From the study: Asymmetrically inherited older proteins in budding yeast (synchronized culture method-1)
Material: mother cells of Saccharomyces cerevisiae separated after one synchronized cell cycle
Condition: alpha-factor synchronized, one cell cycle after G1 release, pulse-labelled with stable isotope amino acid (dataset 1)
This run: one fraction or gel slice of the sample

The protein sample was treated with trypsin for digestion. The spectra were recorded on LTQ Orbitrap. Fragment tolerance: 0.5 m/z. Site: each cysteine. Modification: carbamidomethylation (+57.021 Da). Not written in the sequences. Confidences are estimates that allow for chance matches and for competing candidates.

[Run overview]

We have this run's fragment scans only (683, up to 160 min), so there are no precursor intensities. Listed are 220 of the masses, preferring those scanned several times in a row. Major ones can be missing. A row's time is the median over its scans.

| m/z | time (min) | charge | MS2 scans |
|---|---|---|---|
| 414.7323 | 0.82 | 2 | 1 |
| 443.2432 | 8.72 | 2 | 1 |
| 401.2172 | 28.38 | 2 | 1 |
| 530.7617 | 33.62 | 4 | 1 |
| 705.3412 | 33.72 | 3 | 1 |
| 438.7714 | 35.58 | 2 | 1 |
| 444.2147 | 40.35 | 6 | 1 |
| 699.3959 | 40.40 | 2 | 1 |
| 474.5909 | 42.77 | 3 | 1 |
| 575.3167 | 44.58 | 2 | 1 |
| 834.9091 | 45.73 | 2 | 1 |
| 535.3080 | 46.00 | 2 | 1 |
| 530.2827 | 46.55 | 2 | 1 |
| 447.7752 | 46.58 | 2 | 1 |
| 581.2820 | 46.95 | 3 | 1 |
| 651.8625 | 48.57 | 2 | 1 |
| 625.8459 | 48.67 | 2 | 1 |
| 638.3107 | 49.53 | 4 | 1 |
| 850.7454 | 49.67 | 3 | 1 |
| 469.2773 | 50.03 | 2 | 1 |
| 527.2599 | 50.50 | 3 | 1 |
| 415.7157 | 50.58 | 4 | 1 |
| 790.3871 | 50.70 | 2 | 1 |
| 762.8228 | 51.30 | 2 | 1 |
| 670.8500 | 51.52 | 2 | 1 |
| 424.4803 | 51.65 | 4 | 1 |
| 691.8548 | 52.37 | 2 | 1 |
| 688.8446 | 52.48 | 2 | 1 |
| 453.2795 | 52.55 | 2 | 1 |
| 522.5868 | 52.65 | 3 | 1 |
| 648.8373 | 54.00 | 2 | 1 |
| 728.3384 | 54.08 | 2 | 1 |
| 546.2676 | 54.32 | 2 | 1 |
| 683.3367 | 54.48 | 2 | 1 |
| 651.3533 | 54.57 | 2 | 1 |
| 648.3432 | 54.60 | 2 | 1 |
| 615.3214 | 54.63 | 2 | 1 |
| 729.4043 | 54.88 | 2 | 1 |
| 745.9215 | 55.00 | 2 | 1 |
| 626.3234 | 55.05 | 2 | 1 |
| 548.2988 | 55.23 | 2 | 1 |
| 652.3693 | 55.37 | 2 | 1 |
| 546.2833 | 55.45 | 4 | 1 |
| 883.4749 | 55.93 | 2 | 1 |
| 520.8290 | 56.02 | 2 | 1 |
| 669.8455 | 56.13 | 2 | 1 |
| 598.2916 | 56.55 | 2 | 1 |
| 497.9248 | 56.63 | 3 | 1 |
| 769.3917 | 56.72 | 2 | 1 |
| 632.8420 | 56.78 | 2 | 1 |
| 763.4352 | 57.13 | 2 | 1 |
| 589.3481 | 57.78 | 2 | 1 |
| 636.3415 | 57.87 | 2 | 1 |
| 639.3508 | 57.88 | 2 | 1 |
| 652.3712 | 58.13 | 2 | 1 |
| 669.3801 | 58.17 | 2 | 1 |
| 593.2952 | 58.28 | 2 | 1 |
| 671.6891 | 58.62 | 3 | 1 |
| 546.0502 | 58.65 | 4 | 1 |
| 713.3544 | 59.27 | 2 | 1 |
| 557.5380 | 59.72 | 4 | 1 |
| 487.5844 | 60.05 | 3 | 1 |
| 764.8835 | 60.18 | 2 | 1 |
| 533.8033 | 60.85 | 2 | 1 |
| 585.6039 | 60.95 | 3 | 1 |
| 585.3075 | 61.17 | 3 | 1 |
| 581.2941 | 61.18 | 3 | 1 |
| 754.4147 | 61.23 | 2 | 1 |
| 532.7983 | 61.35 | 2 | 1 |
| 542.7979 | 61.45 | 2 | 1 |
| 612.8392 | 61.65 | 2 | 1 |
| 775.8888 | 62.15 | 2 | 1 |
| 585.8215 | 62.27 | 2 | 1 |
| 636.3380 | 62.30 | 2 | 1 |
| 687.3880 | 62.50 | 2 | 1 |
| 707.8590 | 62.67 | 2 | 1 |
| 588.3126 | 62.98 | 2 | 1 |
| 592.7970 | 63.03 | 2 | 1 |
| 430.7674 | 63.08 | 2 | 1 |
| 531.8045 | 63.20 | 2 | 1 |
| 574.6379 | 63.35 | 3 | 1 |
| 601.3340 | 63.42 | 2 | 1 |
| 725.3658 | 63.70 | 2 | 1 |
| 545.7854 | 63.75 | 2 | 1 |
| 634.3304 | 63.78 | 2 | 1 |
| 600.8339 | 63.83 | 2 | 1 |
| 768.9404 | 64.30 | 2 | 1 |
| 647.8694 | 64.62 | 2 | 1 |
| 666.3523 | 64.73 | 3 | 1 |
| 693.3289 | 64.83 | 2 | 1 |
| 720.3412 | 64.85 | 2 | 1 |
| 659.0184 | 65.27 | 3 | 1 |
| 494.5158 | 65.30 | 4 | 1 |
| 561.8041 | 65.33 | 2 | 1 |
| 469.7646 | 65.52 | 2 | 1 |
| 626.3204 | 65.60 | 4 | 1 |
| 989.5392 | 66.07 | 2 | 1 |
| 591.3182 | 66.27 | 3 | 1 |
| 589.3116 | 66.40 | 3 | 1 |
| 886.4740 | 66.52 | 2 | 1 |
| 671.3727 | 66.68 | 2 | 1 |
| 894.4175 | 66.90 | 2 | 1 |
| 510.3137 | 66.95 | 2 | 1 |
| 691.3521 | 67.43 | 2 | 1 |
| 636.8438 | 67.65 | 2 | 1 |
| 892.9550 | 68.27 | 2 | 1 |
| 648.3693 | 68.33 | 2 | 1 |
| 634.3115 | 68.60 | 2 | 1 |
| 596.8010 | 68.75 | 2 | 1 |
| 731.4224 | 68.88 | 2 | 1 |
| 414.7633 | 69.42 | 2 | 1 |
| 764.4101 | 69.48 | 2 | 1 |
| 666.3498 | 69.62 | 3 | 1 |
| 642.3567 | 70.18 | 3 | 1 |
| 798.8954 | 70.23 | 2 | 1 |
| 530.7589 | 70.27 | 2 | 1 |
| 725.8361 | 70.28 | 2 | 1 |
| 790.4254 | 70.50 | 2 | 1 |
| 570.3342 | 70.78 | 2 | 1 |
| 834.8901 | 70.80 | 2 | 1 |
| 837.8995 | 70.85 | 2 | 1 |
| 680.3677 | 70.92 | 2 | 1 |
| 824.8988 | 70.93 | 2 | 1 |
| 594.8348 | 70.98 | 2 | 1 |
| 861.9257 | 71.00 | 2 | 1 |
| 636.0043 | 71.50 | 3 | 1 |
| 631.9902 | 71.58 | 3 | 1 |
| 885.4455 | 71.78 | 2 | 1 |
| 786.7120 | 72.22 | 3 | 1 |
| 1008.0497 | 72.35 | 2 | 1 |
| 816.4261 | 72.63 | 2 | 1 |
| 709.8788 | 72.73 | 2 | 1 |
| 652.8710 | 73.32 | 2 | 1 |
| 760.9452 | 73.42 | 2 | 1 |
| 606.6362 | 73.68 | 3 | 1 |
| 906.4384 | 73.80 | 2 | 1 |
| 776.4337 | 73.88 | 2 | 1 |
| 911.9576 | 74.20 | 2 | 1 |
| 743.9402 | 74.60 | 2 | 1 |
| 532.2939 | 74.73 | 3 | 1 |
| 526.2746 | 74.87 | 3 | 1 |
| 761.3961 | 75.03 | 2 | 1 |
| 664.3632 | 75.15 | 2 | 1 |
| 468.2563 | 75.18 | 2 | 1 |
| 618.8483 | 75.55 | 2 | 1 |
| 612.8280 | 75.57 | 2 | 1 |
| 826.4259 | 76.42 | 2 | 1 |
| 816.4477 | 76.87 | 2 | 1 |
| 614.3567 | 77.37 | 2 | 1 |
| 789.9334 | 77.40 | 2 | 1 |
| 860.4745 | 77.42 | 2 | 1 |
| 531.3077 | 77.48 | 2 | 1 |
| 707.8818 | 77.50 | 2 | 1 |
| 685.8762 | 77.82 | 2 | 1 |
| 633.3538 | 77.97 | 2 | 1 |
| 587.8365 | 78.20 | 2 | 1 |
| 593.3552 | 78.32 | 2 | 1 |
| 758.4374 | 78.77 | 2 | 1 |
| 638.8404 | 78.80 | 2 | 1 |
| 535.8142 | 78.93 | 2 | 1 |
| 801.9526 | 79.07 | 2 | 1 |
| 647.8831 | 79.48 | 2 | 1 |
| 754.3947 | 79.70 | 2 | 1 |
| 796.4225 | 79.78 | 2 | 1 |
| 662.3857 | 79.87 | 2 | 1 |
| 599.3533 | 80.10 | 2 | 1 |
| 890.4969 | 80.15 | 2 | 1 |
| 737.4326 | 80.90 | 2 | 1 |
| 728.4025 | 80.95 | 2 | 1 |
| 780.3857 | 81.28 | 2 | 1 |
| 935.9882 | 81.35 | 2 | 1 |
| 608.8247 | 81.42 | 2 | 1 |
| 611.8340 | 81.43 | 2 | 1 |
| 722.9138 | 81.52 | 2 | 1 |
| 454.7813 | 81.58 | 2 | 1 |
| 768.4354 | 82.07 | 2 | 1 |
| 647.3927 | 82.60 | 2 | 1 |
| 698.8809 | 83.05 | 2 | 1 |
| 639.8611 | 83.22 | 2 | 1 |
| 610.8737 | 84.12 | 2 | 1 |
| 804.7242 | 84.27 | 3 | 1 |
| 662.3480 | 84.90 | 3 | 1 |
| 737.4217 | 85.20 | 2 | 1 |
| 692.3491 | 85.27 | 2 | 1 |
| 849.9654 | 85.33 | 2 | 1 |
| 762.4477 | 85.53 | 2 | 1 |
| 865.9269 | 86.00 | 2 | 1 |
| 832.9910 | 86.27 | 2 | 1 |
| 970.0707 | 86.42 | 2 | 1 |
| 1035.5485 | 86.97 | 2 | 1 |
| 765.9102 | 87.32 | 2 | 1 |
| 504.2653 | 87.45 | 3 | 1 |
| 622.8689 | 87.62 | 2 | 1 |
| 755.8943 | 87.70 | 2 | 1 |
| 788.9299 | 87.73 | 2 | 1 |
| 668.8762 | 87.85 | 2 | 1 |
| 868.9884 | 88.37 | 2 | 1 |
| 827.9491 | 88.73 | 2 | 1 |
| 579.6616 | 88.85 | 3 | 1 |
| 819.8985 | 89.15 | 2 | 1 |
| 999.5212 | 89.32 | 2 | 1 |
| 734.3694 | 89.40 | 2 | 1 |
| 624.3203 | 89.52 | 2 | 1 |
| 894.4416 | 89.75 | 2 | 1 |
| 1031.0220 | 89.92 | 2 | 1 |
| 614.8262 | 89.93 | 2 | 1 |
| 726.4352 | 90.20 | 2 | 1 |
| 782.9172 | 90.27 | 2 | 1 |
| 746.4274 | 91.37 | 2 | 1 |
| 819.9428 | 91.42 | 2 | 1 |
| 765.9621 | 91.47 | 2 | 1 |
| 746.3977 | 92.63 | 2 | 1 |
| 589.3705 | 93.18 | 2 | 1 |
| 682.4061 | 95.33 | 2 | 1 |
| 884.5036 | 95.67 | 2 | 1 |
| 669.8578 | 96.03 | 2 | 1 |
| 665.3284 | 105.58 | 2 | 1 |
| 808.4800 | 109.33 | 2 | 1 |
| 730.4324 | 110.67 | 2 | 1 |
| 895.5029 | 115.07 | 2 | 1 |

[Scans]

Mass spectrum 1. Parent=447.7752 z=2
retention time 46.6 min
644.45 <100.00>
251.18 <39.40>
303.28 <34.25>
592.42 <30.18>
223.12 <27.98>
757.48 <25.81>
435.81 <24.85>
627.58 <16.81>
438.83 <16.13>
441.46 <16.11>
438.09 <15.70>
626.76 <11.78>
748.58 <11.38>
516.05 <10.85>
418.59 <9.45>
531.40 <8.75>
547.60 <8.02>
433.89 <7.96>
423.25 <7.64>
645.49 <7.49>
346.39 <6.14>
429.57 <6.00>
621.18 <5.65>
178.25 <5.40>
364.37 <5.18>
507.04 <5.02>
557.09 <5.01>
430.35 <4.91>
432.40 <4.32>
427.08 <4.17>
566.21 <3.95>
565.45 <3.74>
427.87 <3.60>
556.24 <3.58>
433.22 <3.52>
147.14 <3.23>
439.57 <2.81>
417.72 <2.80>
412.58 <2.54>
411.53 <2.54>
Best match: HIIIDGVK - confident
Peak annotations:
m/z 147.14: y1
m/z 223.12: a2
m/z 251.18: b2
m/z 303.28: y3
m/z 346.39: b3-H2O
m/z 364.37: b3
m/z 438.83: parent-H2O++
m/z 531.40: y5
m/z 592.42: b5
m/z 644.45: y6
m/z 645.49: y6 iso1
m/z 748.58: b7
m/z 757.48: y7

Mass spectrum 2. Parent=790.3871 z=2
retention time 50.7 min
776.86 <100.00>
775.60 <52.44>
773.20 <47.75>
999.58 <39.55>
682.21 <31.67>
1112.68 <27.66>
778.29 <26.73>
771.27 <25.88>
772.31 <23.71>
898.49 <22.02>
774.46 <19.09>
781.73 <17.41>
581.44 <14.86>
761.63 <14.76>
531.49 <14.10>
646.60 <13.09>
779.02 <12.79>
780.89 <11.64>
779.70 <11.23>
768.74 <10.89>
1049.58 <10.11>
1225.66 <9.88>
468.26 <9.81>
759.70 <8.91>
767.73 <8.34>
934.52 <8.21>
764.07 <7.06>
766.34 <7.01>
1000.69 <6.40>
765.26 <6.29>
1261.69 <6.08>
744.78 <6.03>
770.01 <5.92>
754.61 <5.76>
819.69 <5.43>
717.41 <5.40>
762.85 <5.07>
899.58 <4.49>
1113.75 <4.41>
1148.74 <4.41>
Best match: GCHLLTHDDVIGSR - confident
Peak annotations:
m/z 468.26: b4
m/z 531.49: y5
m/z 581.44: b5
m/z 646.60: y6
m/z 682.21: y12++ or b6
m/z 761.63: y7
m/z 781.73: parent-H2O++
m/z 819.69: b7
m/z 898.49: y8
m/z 899.58: y8 iso1
m/z 934.52: b8
m/z 999.58: y9
m/z 1000.69: y9 iso1
m/z 1049.58: b9
m/z 1112.68: y10
m/z 1113.75: y10 iso1
m/z 1148.74: b10
m/z 1225.66: y11
m/z 1261.69: b11

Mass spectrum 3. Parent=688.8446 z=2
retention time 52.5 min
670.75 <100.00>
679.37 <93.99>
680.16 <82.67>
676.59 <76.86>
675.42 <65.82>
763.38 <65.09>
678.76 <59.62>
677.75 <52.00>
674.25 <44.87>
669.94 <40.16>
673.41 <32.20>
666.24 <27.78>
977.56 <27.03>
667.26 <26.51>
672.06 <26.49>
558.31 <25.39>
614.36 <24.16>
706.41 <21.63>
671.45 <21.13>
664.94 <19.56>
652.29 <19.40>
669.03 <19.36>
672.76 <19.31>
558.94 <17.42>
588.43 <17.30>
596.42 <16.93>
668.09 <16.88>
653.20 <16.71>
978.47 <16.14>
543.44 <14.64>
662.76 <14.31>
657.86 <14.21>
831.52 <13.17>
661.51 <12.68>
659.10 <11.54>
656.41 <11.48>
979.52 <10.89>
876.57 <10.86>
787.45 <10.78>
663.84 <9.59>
Best match: GENVTLGYANNPK - fairly confident
Peak annotations:
m/z 543.44: y5
m/z 614.36: b6
m/z 671.45: b7
m/z 679.37: parent-H2O++
m/z 706.41: y6
m/z 763.38: y7
m/z 876.57: y8
m/z 977.56: y9
m/z 978.47: y9 iso1

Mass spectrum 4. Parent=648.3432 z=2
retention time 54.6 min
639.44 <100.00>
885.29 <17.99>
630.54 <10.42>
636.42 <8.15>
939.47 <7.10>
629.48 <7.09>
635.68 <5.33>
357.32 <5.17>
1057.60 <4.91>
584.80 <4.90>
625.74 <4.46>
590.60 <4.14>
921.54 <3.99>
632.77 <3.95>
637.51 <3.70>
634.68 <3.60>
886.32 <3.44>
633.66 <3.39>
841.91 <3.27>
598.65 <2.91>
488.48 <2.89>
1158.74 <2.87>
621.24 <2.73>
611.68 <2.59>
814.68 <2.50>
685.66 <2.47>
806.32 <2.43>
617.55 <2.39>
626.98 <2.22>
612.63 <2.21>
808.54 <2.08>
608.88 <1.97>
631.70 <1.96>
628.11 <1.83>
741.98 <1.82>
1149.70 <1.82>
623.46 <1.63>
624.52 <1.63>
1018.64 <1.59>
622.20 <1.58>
Best match: HTQDNVIMPLK - confident
Peak annotations:
m/z 357.32: y3
m/z 488.48: y4
m/z 639.44: parent-H2O++
m/z 808.54: b7
m/z 814.68: y7
m/z 921.54: b8-H2O
m/z 939.47: b8
m/z 1018.64: b9-H2O
m/z 1057.60: y9
m/z 1149.70: b10
m/z 1158.74: y10

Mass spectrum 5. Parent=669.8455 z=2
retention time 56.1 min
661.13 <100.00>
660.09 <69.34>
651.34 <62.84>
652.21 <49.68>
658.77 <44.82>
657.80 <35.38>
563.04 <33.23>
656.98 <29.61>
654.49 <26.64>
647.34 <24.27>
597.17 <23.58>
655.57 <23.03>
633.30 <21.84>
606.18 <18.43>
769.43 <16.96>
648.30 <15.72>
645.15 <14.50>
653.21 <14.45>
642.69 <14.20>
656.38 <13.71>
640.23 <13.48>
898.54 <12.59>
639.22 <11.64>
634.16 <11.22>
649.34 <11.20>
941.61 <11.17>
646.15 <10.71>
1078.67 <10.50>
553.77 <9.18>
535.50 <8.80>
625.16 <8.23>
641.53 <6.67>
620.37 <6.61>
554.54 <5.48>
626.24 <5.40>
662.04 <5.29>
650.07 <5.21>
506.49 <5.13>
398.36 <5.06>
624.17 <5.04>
Best match: VDLLEYAHHNK - confident
Peak annotations:
m/z 398.36: y3
m/z 506.49: y8++
m/z 535.50: y4
m/z 563.04: y9++
m/z 606.18: y5
m/z 620.37: y10++
m/z 661.13: parent-H2O++
m/z 769.43: y6
m/z 898.54: y7
m/z 941.61: b8
m/z 1078.67: b9

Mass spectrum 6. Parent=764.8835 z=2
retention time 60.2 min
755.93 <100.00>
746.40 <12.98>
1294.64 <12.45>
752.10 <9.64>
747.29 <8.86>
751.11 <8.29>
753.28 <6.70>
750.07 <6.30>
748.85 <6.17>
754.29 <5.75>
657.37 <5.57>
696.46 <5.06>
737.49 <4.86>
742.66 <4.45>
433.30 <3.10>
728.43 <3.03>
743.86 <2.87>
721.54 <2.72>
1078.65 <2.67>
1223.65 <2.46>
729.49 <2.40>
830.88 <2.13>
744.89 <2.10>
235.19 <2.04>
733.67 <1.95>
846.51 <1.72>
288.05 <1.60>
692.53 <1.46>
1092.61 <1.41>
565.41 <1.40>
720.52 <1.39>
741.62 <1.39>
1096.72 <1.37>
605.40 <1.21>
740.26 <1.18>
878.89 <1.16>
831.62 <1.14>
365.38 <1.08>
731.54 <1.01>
Best match: HPAMFVIQGDAGTGK - confident
Peak annotations:
m/z 235.19: b2
m/z 433.30: y5
m/z 696.46: y14++
m/z 755.93: parent-H2O++
m/z 1078.65: b10-H2O
m/z 1223.65: y12
m/z 1294.64: y13

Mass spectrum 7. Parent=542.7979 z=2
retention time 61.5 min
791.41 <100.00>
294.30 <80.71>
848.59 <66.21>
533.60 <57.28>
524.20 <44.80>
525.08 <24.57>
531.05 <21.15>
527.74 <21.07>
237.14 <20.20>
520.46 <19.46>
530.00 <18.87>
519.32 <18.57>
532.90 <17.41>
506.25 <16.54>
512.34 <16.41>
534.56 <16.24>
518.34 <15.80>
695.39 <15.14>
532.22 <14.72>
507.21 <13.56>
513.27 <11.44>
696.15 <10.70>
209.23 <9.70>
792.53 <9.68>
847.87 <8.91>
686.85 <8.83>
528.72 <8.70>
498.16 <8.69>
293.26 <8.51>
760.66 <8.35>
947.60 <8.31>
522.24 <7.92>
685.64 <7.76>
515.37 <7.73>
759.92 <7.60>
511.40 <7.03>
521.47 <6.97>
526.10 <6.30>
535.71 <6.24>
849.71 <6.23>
Best match: HVYYIDLR[Label:13C(6)] - confident
Peak annotations:
m/z 209.23: a2
m/z 237.14: b2
m/z 294.30: y2
m/z 522.24: y4
m/z 533.60: parent-H2O++
m/z 685.64: y5
m/z 791.41: b6
m/z 792.53: b6 iso1
m/z 848.59: y6
m/z 849.71: y6 iso1
m/z 947.60: y7

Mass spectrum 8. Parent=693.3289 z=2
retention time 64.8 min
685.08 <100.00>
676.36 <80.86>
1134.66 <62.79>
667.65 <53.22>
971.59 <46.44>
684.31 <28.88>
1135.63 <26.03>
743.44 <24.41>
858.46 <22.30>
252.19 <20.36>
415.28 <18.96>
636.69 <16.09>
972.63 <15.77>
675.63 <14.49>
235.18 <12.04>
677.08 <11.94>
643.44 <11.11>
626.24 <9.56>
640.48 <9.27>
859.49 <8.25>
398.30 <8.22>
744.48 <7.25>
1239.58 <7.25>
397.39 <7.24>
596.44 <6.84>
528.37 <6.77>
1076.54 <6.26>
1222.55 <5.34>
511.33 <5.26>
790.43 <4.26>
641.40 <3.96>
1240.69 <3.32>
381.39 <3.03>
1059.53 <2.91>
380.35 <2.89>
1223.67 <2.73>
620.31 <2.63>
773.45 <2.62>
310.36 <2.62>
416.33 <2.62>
Best match: NHYLDFSQAYK - confident
Peak annotations:
m/z 235.18: b2-NH3
m/z 252.19: b2
m/z 310.36: y2
m/z 381.39: y3
m/z 397.39: b3-H2O
m/z 398.30: b3-NH3
m/z 415.28: b3
m/z 416.33: b3 iso1
m/z 511.33: b4-NH3
m/z 528.37: b4
m/z 596.44: y5
m/z 636.69: y10++
m/z 643.44: b5
m/z 684.31: parent-H2O++
m/z 743.44: y6
m/z 744.48: y6 iso1
m/z 773.45: b6-NH3
m/z 790.43: b6
m/z 858.46: y7
m/z 971.59: y8
m/z 972.63: y8 iso1
m/z 1059.53: b9-NH3
m/z 1076.54: b9
m/z 1134.66: y9
m/z 1135.63: y9 iso1
m/z 1222.55: b10-NH3
m/z 1223.67: b10-NH3 iso1
m/z 1239.58: b10
m/z 1240.69: b10 iso1

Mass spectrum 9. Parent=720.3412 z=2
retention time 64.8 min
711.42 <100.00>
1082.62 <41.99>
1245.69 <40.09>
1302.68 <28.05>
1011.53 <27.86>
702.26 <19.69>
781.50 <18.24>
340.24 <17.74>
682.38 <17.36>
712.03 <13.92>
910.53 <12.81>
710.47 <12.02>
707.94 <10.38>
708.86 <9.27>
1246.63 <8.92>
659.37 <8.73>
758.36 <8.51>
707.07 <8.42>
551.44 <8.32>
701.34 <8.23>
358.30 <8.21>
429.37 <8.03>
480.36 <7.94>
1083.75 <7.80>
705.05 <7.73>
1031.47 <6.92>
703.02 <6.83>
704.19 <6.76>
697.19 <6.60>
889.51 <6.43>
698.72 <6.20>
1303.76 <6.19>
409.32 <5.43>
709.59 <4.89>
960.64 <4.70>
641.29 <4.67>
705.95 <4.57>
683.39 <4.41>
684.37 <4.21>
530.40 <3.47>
Best match: HGYATEVMAASFR - confident
Peak annotations:
m/z 340.24: b3-H2O
m/z 358.30: b3
m/z 409.32: y3
m/z 429.37: b4
m/z 480.36: y4
m/z 530.40: b5
m/z 551.44: y5
m/z 641.29: b6-H2O
m/z 659.37: b6
m/z 682.38: y6
m/z 683.39: y6 iso1
m/z 711.42: parent-H2O++
m/z 758.36: b7
m/z 781.50: y7
m/z 889.51: b8
m/z 910.53: y8
m/z 960.64: b9
m/z 1011.53: y9
m/z 1031.47: b10
m/z 1082.62: y10
m/z 1083.75: y10 iso1
m/z 1245.69: y11
m/z 1246.63: y11 iso1
m/z 1302.68: y12
m/z 1303.76: y12 iso1

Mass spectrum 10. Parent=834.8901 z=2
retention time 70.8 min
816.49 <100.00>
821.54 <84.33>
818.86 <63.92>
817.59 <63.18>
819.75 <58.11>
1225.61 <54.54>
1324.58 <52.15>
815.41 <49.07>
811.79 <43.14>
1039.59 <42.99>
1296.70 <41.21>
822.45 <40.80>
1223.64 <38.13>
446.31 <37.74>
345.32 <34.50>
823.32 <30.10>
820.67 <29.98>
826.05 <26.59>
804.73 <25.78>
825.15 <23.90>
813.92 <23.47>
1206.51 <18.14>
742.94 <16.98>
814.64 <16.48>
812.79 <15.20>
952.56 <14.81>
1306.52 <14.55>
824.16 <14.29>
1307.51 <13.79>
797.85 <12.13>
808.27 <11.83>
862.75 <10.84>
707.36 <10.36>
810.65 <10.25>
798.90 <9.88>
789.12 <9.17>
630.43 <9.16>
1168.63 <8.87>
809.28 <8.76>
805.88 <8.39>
Best match: ALGMAGESNMNFTPTK - confident
Peak annotations:
m/z 345.32: y3
m/z 446.31: y4
m/z 630.43: b7
m/z 707.36: y6
m/z 742.94: y14++
m/z 826.05: parent-H2O++
m/z 952.56: y8
m/z 1039.59: y9
m/z 1168.63: y10
m/z 1206.51: b12-NH3
m/z 1223.64: b12
m/z 1225.61: y11
m/z 1296.70: y12
m/z 1324.58: b13

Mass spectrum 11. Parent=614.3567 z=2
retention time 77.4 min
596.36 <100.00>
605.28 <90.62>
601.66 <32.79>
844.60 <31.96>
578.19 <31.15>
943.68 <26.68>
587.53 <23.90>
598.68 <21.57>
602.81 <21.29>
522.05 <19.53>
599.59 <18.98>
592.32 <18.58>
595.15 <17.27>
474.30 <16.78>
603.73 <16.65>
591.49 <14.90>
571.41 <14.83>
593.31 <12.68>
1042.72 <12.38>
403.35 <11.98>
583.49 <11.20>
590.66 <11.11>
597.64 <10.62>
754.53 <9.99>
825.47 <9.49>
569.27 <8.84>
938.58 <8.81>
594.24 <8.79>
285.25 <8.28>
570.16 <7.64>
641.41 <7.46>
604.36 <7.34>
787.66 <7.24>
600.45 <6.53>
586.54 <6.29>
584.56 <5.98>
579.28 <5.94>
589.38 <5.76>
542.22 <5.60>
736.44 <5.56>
Best match: GQVVGSIIALDR - confident
Peak annotations:
m/z 285.25: b3
m/z 403.35: y3
m/z 474.30: y4
m/z 522.05: y10++
m/z 587.53: y5
m/z 605.28: parent-H2O++
m/z 641.41: b7
m/z 736.44: b8-H2O
m/z 754.53: b8
m/z 787.66: y7
m/z 825.47: b9
m/z 844.60: y8
m/z 938.58: b10
m/z 943.68: y9
m/z 1042.72: y10

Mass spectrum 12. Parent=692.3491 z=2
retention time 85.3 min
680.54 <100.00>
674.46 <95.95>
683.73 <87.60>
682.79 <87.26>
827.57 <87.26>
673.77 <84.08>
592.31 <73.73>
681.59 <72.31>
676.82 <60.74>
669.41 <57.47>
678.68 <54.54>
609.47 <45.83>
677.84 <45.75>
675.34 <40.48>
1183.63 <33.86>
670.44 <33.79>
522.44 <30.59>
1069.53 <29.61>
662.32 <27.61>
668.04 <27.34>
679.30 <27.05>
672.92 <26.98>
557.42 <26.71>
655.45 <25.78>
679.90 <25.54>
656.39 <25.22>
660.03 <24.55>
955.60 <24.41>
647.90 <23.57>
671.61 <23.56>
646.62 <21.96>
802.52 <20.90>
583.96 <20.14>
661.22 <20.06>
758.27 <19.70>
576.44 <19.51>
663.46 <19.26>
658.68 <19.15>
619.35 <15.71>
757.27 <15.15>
Best match: SLNNQFASFIDK - confident
Peak annotations:
m/z 522.44: y4
m/z 557.42: b5
m/z 609.47: y5
m/z 680.54: y6
m/z 683.73: parent-H2O++
m/z 827.57: y7
m/z 955.60: y8
m/z 1069.53: y9
m/z 1183.63: y10

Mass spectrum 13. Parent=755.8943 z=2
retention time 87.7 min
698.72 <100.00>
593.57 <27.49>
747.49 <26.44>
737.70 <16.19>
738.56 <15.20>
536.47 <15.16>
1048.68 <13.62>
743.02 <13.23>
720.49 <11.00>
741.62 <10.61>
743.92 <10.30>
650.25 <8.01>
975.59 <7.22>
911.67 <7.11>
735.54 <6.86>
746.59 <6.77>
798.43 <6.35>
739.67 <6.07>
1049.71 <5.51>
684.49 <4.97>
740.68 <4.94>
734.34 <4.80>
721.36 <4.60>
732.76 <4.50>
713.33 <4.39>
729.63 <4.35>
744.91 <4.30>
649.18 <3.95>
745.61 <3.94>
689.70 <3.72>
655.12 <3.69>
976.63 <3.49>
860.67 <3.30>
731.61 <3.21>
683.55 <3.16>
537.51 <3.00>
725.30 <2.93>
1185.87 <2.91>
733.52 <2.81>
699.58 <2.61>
Best match: DPIHHLFDVYVR - confident
Peak annotations:
m/z 536.47: y4
m/z 537.51: y4 iso1
m/z 593.57: y9++
m/z 650.25: y10++
m/z 698.72: y11++
m/z 713.33: b6
m/z 798.43: y6
m/z 860.67: b7
m/z 911.67: y7
m/z 975.59: b8
m/z 976.63: b8 iso1
m/z 1048.68: y8
m/z 1049.71: y8 iso1
m/z 1185.87: y9

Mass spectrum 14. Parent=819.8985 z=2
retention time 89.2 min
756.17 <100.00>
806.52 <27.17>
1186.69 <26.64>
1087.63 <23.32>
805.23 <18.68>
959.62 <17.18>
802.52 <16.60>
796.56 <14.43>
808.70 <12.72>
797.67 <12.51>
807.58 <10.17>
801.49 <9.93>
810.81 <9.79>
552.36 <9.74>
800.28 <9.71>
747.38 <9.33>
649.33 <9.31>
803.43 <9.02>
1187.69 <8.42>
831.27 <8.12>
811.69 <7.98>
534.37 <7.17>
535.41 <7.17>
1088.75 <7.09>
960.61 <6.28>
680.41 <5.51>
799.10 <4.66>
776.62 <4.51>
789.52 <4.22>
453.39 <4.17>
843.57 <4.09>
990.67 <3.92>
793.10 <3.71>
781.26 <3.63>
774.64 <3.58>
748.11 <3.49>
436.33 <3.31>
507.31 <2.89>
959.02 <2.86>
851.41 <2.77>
Best match: GAPNIVQYFDSNASR - confident
Peak annotations:
m/z 436.33: b5-NH3
m/z 453.39: b5
m/z 535.41: b6-NH3
m/z 552.36: b6
m/z 649.33: y6
m/z 680.41: b7
m/z 756.17: y13++
m/z 796.56: y7
m/z 810.81: parent-H2O++
m/z 843.57: b8
m/z 959.62: y8
m/z 960.61: y8 iso1
m/z 990.67: b9
m/z 1087.63: y9
m/z 1186.69: y10
m/z 1187.69: y10 iso1

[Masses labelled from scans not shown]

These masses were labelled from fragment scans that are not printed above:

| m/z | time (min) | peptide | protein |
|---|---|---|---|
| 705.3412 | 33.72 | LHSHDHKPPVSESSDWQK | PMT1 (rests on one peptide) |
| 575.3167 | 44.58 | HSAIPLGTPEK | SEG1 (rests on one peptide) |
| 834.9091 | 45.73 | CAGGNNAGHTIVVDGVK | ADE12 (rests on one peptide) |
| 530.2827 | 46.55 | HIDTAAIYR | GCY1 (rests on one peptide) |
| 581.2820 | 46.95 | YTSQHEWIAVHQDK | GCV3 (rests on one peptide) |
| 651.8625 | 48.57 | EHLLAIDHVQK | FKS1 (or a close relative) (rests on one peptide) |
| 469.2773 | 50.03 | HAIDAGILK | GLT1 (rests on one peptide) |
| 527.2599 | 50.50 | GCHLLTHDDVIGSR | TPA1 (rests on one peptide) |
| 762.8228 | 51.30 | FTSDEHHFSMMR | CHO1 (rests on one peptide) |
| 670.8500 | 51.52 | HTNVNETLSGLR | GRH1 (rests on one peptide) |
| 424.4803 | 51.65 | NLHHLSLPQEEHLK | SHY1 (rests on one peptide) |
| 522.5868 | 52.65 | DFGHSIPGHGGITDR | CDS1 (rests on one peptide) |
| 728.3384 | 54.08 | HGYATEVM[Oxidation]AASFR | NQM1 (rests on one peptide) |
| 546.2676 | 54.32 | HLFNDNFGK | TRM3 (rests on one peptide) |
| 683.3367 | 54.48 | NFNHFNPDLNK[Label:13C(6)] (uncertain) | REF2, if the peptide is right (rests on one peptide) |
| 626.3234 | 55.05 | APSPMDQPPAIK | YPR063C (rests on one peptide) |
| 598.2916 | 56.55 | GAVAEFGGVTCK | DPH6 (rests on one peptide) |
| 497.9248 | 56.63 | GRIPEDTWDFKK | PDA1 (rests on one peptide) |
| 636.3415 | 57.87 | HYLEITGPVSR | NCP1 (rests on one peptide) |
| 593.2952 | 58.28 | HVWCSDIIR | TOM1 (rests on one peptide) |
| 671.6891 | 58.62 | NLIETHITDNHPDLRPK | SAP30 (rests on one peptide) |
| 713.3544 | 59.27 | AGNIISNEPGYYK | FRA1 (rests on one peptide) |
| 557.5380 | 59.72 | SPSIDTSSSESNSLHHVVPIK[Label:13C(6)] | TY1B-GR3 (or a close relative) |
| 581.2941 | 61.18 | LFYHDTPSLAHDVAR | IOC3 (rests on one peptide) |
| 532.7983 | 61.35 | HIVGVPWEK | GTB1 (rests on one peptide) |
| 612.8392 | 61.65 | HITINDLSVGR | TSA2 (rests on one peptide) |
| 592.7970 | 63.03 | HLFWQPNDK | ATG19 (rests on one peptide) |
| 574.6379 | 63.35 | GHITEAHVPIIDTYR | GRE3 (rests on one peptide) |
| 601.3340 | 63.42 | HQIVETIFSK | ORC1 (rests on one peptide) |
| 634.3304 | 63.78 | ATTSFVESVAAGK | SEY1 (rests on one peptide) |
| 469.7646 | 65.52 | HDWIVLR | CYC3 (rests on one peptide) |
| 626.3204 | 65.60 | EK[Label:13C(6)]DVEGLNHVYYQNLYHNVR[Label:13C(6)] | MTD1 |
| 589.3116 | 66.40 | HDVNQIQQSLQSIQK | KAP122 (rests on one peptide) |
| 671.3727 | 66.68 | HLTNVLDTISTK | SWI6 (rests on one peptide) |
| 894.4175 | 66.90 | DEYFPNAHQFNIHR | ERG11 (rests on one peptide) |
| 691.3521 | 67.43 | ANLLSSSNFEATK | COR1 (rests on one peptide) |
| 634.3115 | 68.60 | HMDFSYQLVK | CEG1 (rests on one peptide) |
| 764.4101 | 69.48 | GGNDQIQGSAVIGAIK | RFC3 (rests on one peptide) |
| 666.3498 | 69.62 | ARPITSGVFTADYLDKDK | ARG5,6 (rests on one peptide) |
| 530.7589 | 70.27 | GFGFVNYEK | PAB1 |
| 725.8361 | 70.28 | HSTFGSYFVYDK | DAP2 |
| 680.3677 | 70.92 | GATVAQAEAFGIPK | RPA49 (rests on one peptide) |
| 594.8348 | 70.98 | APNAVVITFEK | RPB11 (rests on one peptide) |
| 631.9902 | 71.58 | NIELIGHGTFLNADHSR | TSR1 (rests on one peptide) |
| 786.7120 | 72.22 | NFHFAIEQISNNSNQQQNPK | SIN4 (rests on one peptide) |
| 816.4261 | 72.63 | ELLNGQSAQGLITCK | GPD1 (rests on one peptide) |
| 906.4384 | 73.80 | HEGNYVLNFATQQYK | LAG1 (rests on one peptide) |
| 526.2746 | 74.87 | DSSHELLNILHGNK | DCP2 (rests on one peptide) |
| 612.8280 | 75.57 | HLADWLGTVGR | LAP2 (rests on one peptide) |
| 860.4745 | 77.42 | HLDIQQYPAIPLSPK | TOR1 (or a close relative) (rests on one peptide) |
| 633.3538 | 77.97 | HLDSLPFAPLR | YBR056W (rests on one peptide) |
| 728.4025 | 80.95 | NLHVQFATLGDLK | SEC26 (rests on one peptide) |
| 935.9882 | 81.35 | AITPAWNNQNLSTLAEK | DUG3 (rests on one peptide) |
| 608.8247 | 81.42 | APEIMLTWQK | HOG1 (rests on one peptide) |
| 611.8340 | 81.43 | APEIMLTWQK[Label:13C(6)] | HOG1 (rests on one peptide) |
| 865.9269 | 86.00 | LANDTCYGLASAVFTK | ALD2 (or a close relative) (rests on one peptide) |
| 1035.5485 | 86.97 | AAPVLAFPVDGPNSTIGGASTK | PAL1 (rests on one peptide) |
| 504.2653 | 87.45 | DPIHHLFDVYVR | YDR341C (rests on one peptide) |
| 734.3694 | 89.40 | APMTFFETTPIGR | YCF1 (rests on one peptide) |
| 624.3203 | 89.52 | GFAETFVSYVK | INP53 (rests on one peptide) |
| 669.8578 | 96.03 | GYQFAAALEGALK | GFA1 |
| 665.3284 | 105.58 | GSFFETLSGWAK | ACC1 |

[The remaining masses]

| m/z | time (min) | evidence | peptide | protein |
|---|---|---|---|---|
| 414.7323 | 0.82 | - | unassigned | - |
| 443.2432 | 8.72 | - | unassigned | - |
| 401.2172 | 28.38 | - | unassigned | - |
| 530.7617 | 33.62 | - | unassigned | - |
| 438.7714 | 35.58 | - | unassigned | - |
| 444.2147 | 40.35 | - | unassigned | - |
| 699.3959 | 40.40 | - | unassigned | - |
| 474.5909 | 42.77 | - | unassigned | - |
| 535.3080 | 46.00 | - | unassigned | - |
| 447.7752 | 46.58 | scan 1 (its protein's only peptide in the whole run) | HIIIDGVK | TDH1 (rests on one peptide) |
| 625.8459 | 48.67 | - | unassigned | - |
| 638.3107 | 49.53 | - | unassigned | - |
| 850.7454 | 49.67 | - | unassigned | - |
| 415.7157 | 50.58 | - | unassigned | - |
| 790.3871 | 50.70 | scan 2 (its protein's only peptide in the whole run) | GCHLLTHDDVIGSR | TPA1 (rests on one peptide) |
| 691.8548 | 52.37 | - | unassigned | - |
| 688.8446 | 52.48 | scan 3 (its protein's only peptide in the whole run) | GENVTLGYANNPK | PCS60 (rests on one peptide) |
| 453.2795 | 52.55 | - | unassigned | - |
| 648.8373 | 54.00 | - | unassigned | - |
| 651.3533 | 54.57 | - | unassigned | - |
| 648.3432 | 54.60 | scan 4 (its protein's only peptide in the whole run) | HTQDNVIMPLK | RIB5 (rests on one peptide) |
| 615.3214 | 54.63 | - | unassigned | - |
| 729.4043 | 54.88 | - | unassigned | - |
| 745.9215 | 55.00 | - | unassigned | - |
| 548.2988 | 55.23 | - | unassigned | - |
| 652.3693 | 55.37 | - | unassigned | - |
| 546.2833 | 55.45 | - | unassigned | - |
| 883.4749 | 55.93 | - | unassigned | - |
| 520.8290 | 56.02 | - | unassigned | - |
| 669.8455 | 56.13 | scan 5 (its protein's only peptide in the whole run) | VDLLEYAHHNK | TCD1 (rests on one peptide) |
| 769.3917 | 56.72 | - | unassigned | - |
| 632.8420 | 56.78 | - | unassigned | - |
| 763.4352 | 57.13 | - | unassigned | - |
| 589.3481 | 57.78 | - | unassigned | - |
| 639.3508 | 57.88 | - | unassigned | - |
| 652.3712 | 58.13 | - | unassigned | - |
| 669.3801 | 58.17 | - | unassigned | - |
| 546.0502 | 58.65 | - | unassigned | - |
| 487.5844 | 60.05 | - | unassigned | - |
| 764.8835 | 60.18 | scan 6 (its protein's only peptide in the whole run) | HPAMFVIQGDAGTGK | YPL245W (rests on one peptide) |
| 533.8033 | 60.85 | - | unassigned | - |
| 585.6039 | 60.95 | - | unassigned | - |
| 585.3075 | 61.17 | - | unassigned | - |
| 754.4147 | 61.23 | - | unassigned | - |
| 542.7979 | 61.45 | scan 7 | HVYYIDLR[Label:13C(6)] | DAP2 |
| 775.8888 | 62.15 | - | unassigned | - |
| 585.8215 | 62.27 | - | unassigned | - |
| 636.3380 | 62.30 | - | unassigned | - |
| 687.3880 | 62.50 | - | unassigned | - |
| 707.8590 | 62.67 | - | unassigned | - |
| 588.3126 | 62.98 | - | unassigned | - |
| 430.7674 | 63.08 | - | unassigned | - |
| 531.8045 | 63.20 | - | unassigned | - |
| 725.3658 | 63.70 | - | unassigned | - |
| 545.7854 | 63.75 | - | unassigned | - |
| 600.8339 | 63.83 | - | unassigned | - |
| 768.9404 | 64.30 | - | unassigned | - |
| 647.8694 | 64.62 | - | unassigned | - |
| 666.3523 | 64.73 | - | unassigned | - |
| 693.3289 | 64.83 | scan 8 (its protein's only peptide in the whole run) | NHYLDFSQAYK | GET4 (rests on one peptide) |
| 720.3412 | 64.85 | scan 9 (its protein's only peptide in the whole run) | HGYATEVMAASFR | NQM1 (rests on one peptide) |
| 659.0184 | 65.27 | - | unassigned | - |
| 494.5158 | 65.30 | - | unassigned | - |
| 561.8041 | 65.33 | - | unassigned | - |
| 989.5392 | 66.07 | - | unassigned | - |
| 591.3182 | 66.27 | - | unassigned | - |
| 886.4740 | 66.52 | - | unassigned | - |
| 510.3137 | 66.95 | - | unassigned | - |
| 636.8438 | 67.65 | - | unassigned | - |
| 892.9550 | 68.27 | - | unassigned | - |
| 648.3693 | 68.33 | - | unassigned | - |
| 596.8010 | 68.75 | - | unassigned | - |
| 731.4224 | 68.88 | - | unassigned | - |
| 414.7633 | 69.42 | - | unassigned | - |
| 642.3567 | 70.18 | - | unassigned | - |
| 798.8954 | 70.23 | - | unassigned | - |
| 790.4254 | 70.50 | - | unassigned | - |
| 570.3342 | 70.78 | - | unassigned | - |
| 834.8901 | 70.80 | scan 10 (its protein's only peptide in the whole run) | ALGMAGESNMNFTPTK | NAB2 (rests on one peptide) |
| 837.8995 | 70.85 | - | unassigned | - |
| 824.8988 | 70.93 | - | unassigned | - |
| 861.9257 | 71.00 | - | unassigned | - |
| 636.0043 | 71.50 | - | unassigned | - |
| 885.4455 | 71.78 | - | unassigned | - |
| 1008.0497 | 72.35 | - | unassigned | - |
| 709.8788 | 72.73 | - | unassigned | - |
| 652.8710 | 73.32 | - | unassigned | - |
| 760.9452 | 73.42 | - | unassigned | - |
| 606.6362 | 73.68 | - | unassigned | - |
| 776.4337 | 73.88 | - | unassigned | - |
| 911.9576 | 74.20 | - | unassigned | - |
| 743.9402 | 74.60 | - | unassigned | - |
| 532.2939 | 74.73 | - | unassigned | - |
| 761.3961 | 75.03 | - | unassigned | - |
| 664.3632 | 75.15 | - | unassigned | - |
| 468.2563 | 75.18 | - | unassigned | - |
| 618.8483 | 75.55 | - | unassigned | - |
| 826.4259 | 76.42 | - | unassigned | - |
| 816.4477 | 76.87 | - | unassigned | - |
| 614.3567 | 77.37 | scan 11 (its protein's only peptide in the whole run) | GQVVGSIIALDR | URA5 (rests on one peptide) |
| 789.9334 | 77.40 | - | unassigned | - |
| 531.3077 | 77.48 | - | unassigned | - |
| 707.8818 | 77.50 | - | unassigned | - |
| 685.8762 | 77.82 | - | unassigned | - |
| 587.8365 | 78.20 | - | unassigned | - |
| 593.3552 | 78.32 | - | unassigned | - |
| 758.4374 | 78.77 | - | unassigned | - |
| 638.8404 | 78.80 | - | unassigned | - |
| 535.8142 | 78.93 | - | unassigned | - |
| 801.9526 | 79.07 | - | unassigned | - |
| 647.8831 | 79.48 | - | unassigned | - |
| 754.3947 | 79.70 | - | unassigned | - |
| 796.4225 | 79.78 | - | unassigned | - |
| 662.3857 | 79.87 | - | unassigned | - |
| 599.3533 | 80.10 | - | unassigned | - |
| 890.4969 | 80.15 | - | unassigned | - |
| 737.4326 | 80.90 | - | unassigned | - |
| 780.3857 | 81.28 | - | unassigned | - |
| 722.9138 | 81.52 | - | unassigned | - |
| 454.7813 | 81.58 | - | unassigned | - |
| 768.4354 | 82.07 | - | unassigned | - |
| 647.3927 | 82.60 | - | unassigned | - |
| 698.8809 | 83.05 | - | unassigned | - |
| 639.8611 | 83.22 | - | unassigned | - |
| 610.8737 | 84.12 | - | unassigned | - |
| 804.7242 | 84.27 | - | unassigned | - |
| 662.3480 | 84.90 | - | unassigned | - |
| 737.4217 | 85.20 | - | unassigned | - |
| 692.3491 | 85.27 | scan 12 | SLNNQFASFIDK | KRT1 of Homo sapiens (or a close relative), a contaminant |
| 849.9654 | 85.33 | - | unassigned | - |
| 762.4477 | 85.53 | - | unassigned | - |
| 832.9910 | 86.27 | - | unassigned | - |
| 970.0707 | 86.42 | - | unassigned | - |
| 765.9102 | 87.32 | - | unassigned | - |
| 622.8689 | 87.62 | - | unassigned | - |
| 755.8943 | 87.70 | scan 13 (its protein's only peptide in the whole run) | DPIHHLFDVYVR | YDR341C (rests on one peptide) |
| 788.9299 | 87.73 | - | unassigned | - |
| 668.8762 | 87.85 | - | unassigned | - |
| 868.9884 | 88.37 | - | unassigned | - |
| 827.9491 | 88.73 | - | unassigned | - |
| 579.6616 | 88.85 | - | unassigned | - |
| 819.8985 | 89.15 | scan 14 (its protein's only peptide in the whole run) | GAPNIVQYFDSNASR | AKL1 (rests on one peptide) |
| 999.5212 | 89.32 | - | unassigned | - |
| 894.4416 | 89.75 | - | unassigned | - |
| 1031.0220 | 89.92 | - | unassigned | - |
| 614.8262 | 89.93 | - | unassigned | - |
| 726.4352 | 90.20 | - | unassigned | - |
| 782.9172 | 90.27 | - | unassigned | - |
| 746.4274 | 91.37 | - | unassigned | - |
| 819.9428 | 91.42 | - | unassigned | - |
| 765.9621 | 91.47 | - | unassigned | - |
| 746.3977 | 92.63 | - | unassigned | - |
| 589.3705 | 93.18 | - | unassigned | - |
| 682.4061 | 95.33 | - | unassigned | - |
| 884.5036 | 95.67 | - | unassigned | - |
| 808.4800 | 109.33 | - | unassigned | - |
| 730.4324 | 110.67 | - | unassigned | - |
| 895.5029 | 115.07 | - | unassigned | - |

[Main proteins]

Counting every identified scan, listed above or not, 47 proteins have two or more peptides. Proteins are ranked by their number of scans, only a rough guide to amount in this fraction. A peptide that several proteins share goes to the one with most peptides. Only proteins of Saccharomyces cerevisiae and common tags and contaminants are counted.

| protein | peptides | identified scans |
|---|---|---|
| Elongation factor 1-alpha (TEF1, P02994) | 4 | 7 |
| Elongation factor 2 (EFT1, P32324) | 5 | 6 |
| Ribosome-associated molecular chaperone SSB2 (SSB2, P40150) | 4 | 6 |
| Enolase 2 (ENO2, P00925) | 4 | 6 |
| Phosphoglycerate kinase (PGK1, P00560) | 4 | 6 |
| Transposon Ty1-GR3 Gag-Pol polyprotein (TY1B-GR3, Q12316) (or a close relative) | 3 | 5 |
| Pyruvate decarboxylase isozyme 1 (PDC1, P06169) | 2 | 5 |
| Fatty acid synthase subunit alpha (FAS2, P19097) | 4 | 4 |
| Adenosylhomocysteinase (SAH1, P39954) | 4 | 4 |
| Fatty acid synthase subunit beta (FAS1, P07149) | 4 | 4 |
| Fructose-bisphosphate aldolase (FBA1, P14540) | 3 | 4 |
| 3-isopropylmalate dehydratase (LEU1, P07264) | 2 | 4 |
| Large ribosomal subunit protein uL11A (RPL12A, P0CX53) | 2 | 4 |
| Asparagine synthetase [glutamine-hydrolyzing] 2 (ASN2, P49090) | 3 | 3 |
| ATP-dependent RNA helicase DBP2 (DBP2, P24783) | 3 | 3 |
| Protein SCP160 (SCP160, P06105) | 3 | 3 |
| NADP-dependent alcohol dehydrogenase 6 (ADH6, Q04894) | 2 | 3 |
| Protein SPA2 (SPA2, P23201) | 2 | 3 |
| Glutathione reductase (GLR1, P41921) | 2 | 3 |
| ATP-dependent 6-phosphofructokinase subunit beta (PFK2, P16862) | 2 | 3 |
| Phosphoglycerate mutase 1 (GPM1, P00950) | 2 | 3 |
| Heat shock protein SSA2 (SSA2, P10592) (or a close relative) | 2 | 3 |
| Acetyl-CoA carboxylase (ACC1, Q00955) | 2 | 2 |
| Protein disulfide-isomerase (PDI1, P17967) | 2 | 2 |
| Serine hydroxymethyltransferase, mitochondrial (SHM1, P37292) | 2 | 2 |
| Nucleoporin POM152 (POM152, P39685) | 2 | 2 |
| Small ribosomal subunit protein uS3 (RPS3, P05750) | 2 | 2 |
| Uncharacterized protein YNL134C (YNL134C, P53912) | 2 | 2 |
| Lysine--tRNA ligase, cytoplasmic (KRS1, P15180) | 2 | 2 |
| Importin subunit beta-4 (KAP123, P40069) | 2 | 2 |
| Pyruvate kinase 1 (CDC19, P00549) | 2 | 2 |
| ATP-dependent 6-phosphofructokinase subunit alpha (PFK1, P16861) | 2 | 2 |
| Aspartate--tRNA ligase, cytoplasmic (DPS1, P04802) | 2 | 2 |
| Non-selective voltage-gated ion channel 1 (POR1, P04840) | 2 | 2 |
| D-2-hydroxyglutarate--pyruvate transhydrogenase DLD3 (DLD3, P39976) | 2 | 2 |
| ATP-dependent molecular chaperone HSP82 (HSP82, P02829) | 2 | 2 |
| Ketol-acid reductoisomerase, mitochondrial (ILV5, P06168) | 2 | 2 |
| 5-methyltetrahydropteroyltriglutamate--homocysteine methyltransferase (MET6, P05694) | 2 | 2 |
| Methylenetetrahydrofolate dehydrogenase [NAD(+)] (MTD1, Q02046) | 2 | 2 |
| Polyadenylate-binding protein, cytoplasmic and nuclear (PAB1, P04147) | 2 | 2 |
| V-type proton ATPase catalytic subunit A (VMA1, P17255) | 2 | 2 |
| Dipeptidyl aminopeptidase B (DAP2, P18962) | 2 | 2 |
| Import motor subunit, mitochondrial (SSC1, P0CS90) | 2 | 2 |
| Small ribosomal subunit protein eS7A (RPS7A, P26786) (or a close relative) | 2 | 2 |
| Glutamate--tRNA ligase, cytoplasmic (GUS1, P46655) | 2 | 2 |
| Glutamine--fructose-6-phosphate aminotransferase [isomerizing] (GFA1, P14742) | 2 | 2 |
| Keratin, type II cytoskeletal 1 (KRT1, P04264, Homo sapiens), a common contaminant | 2 | 2 |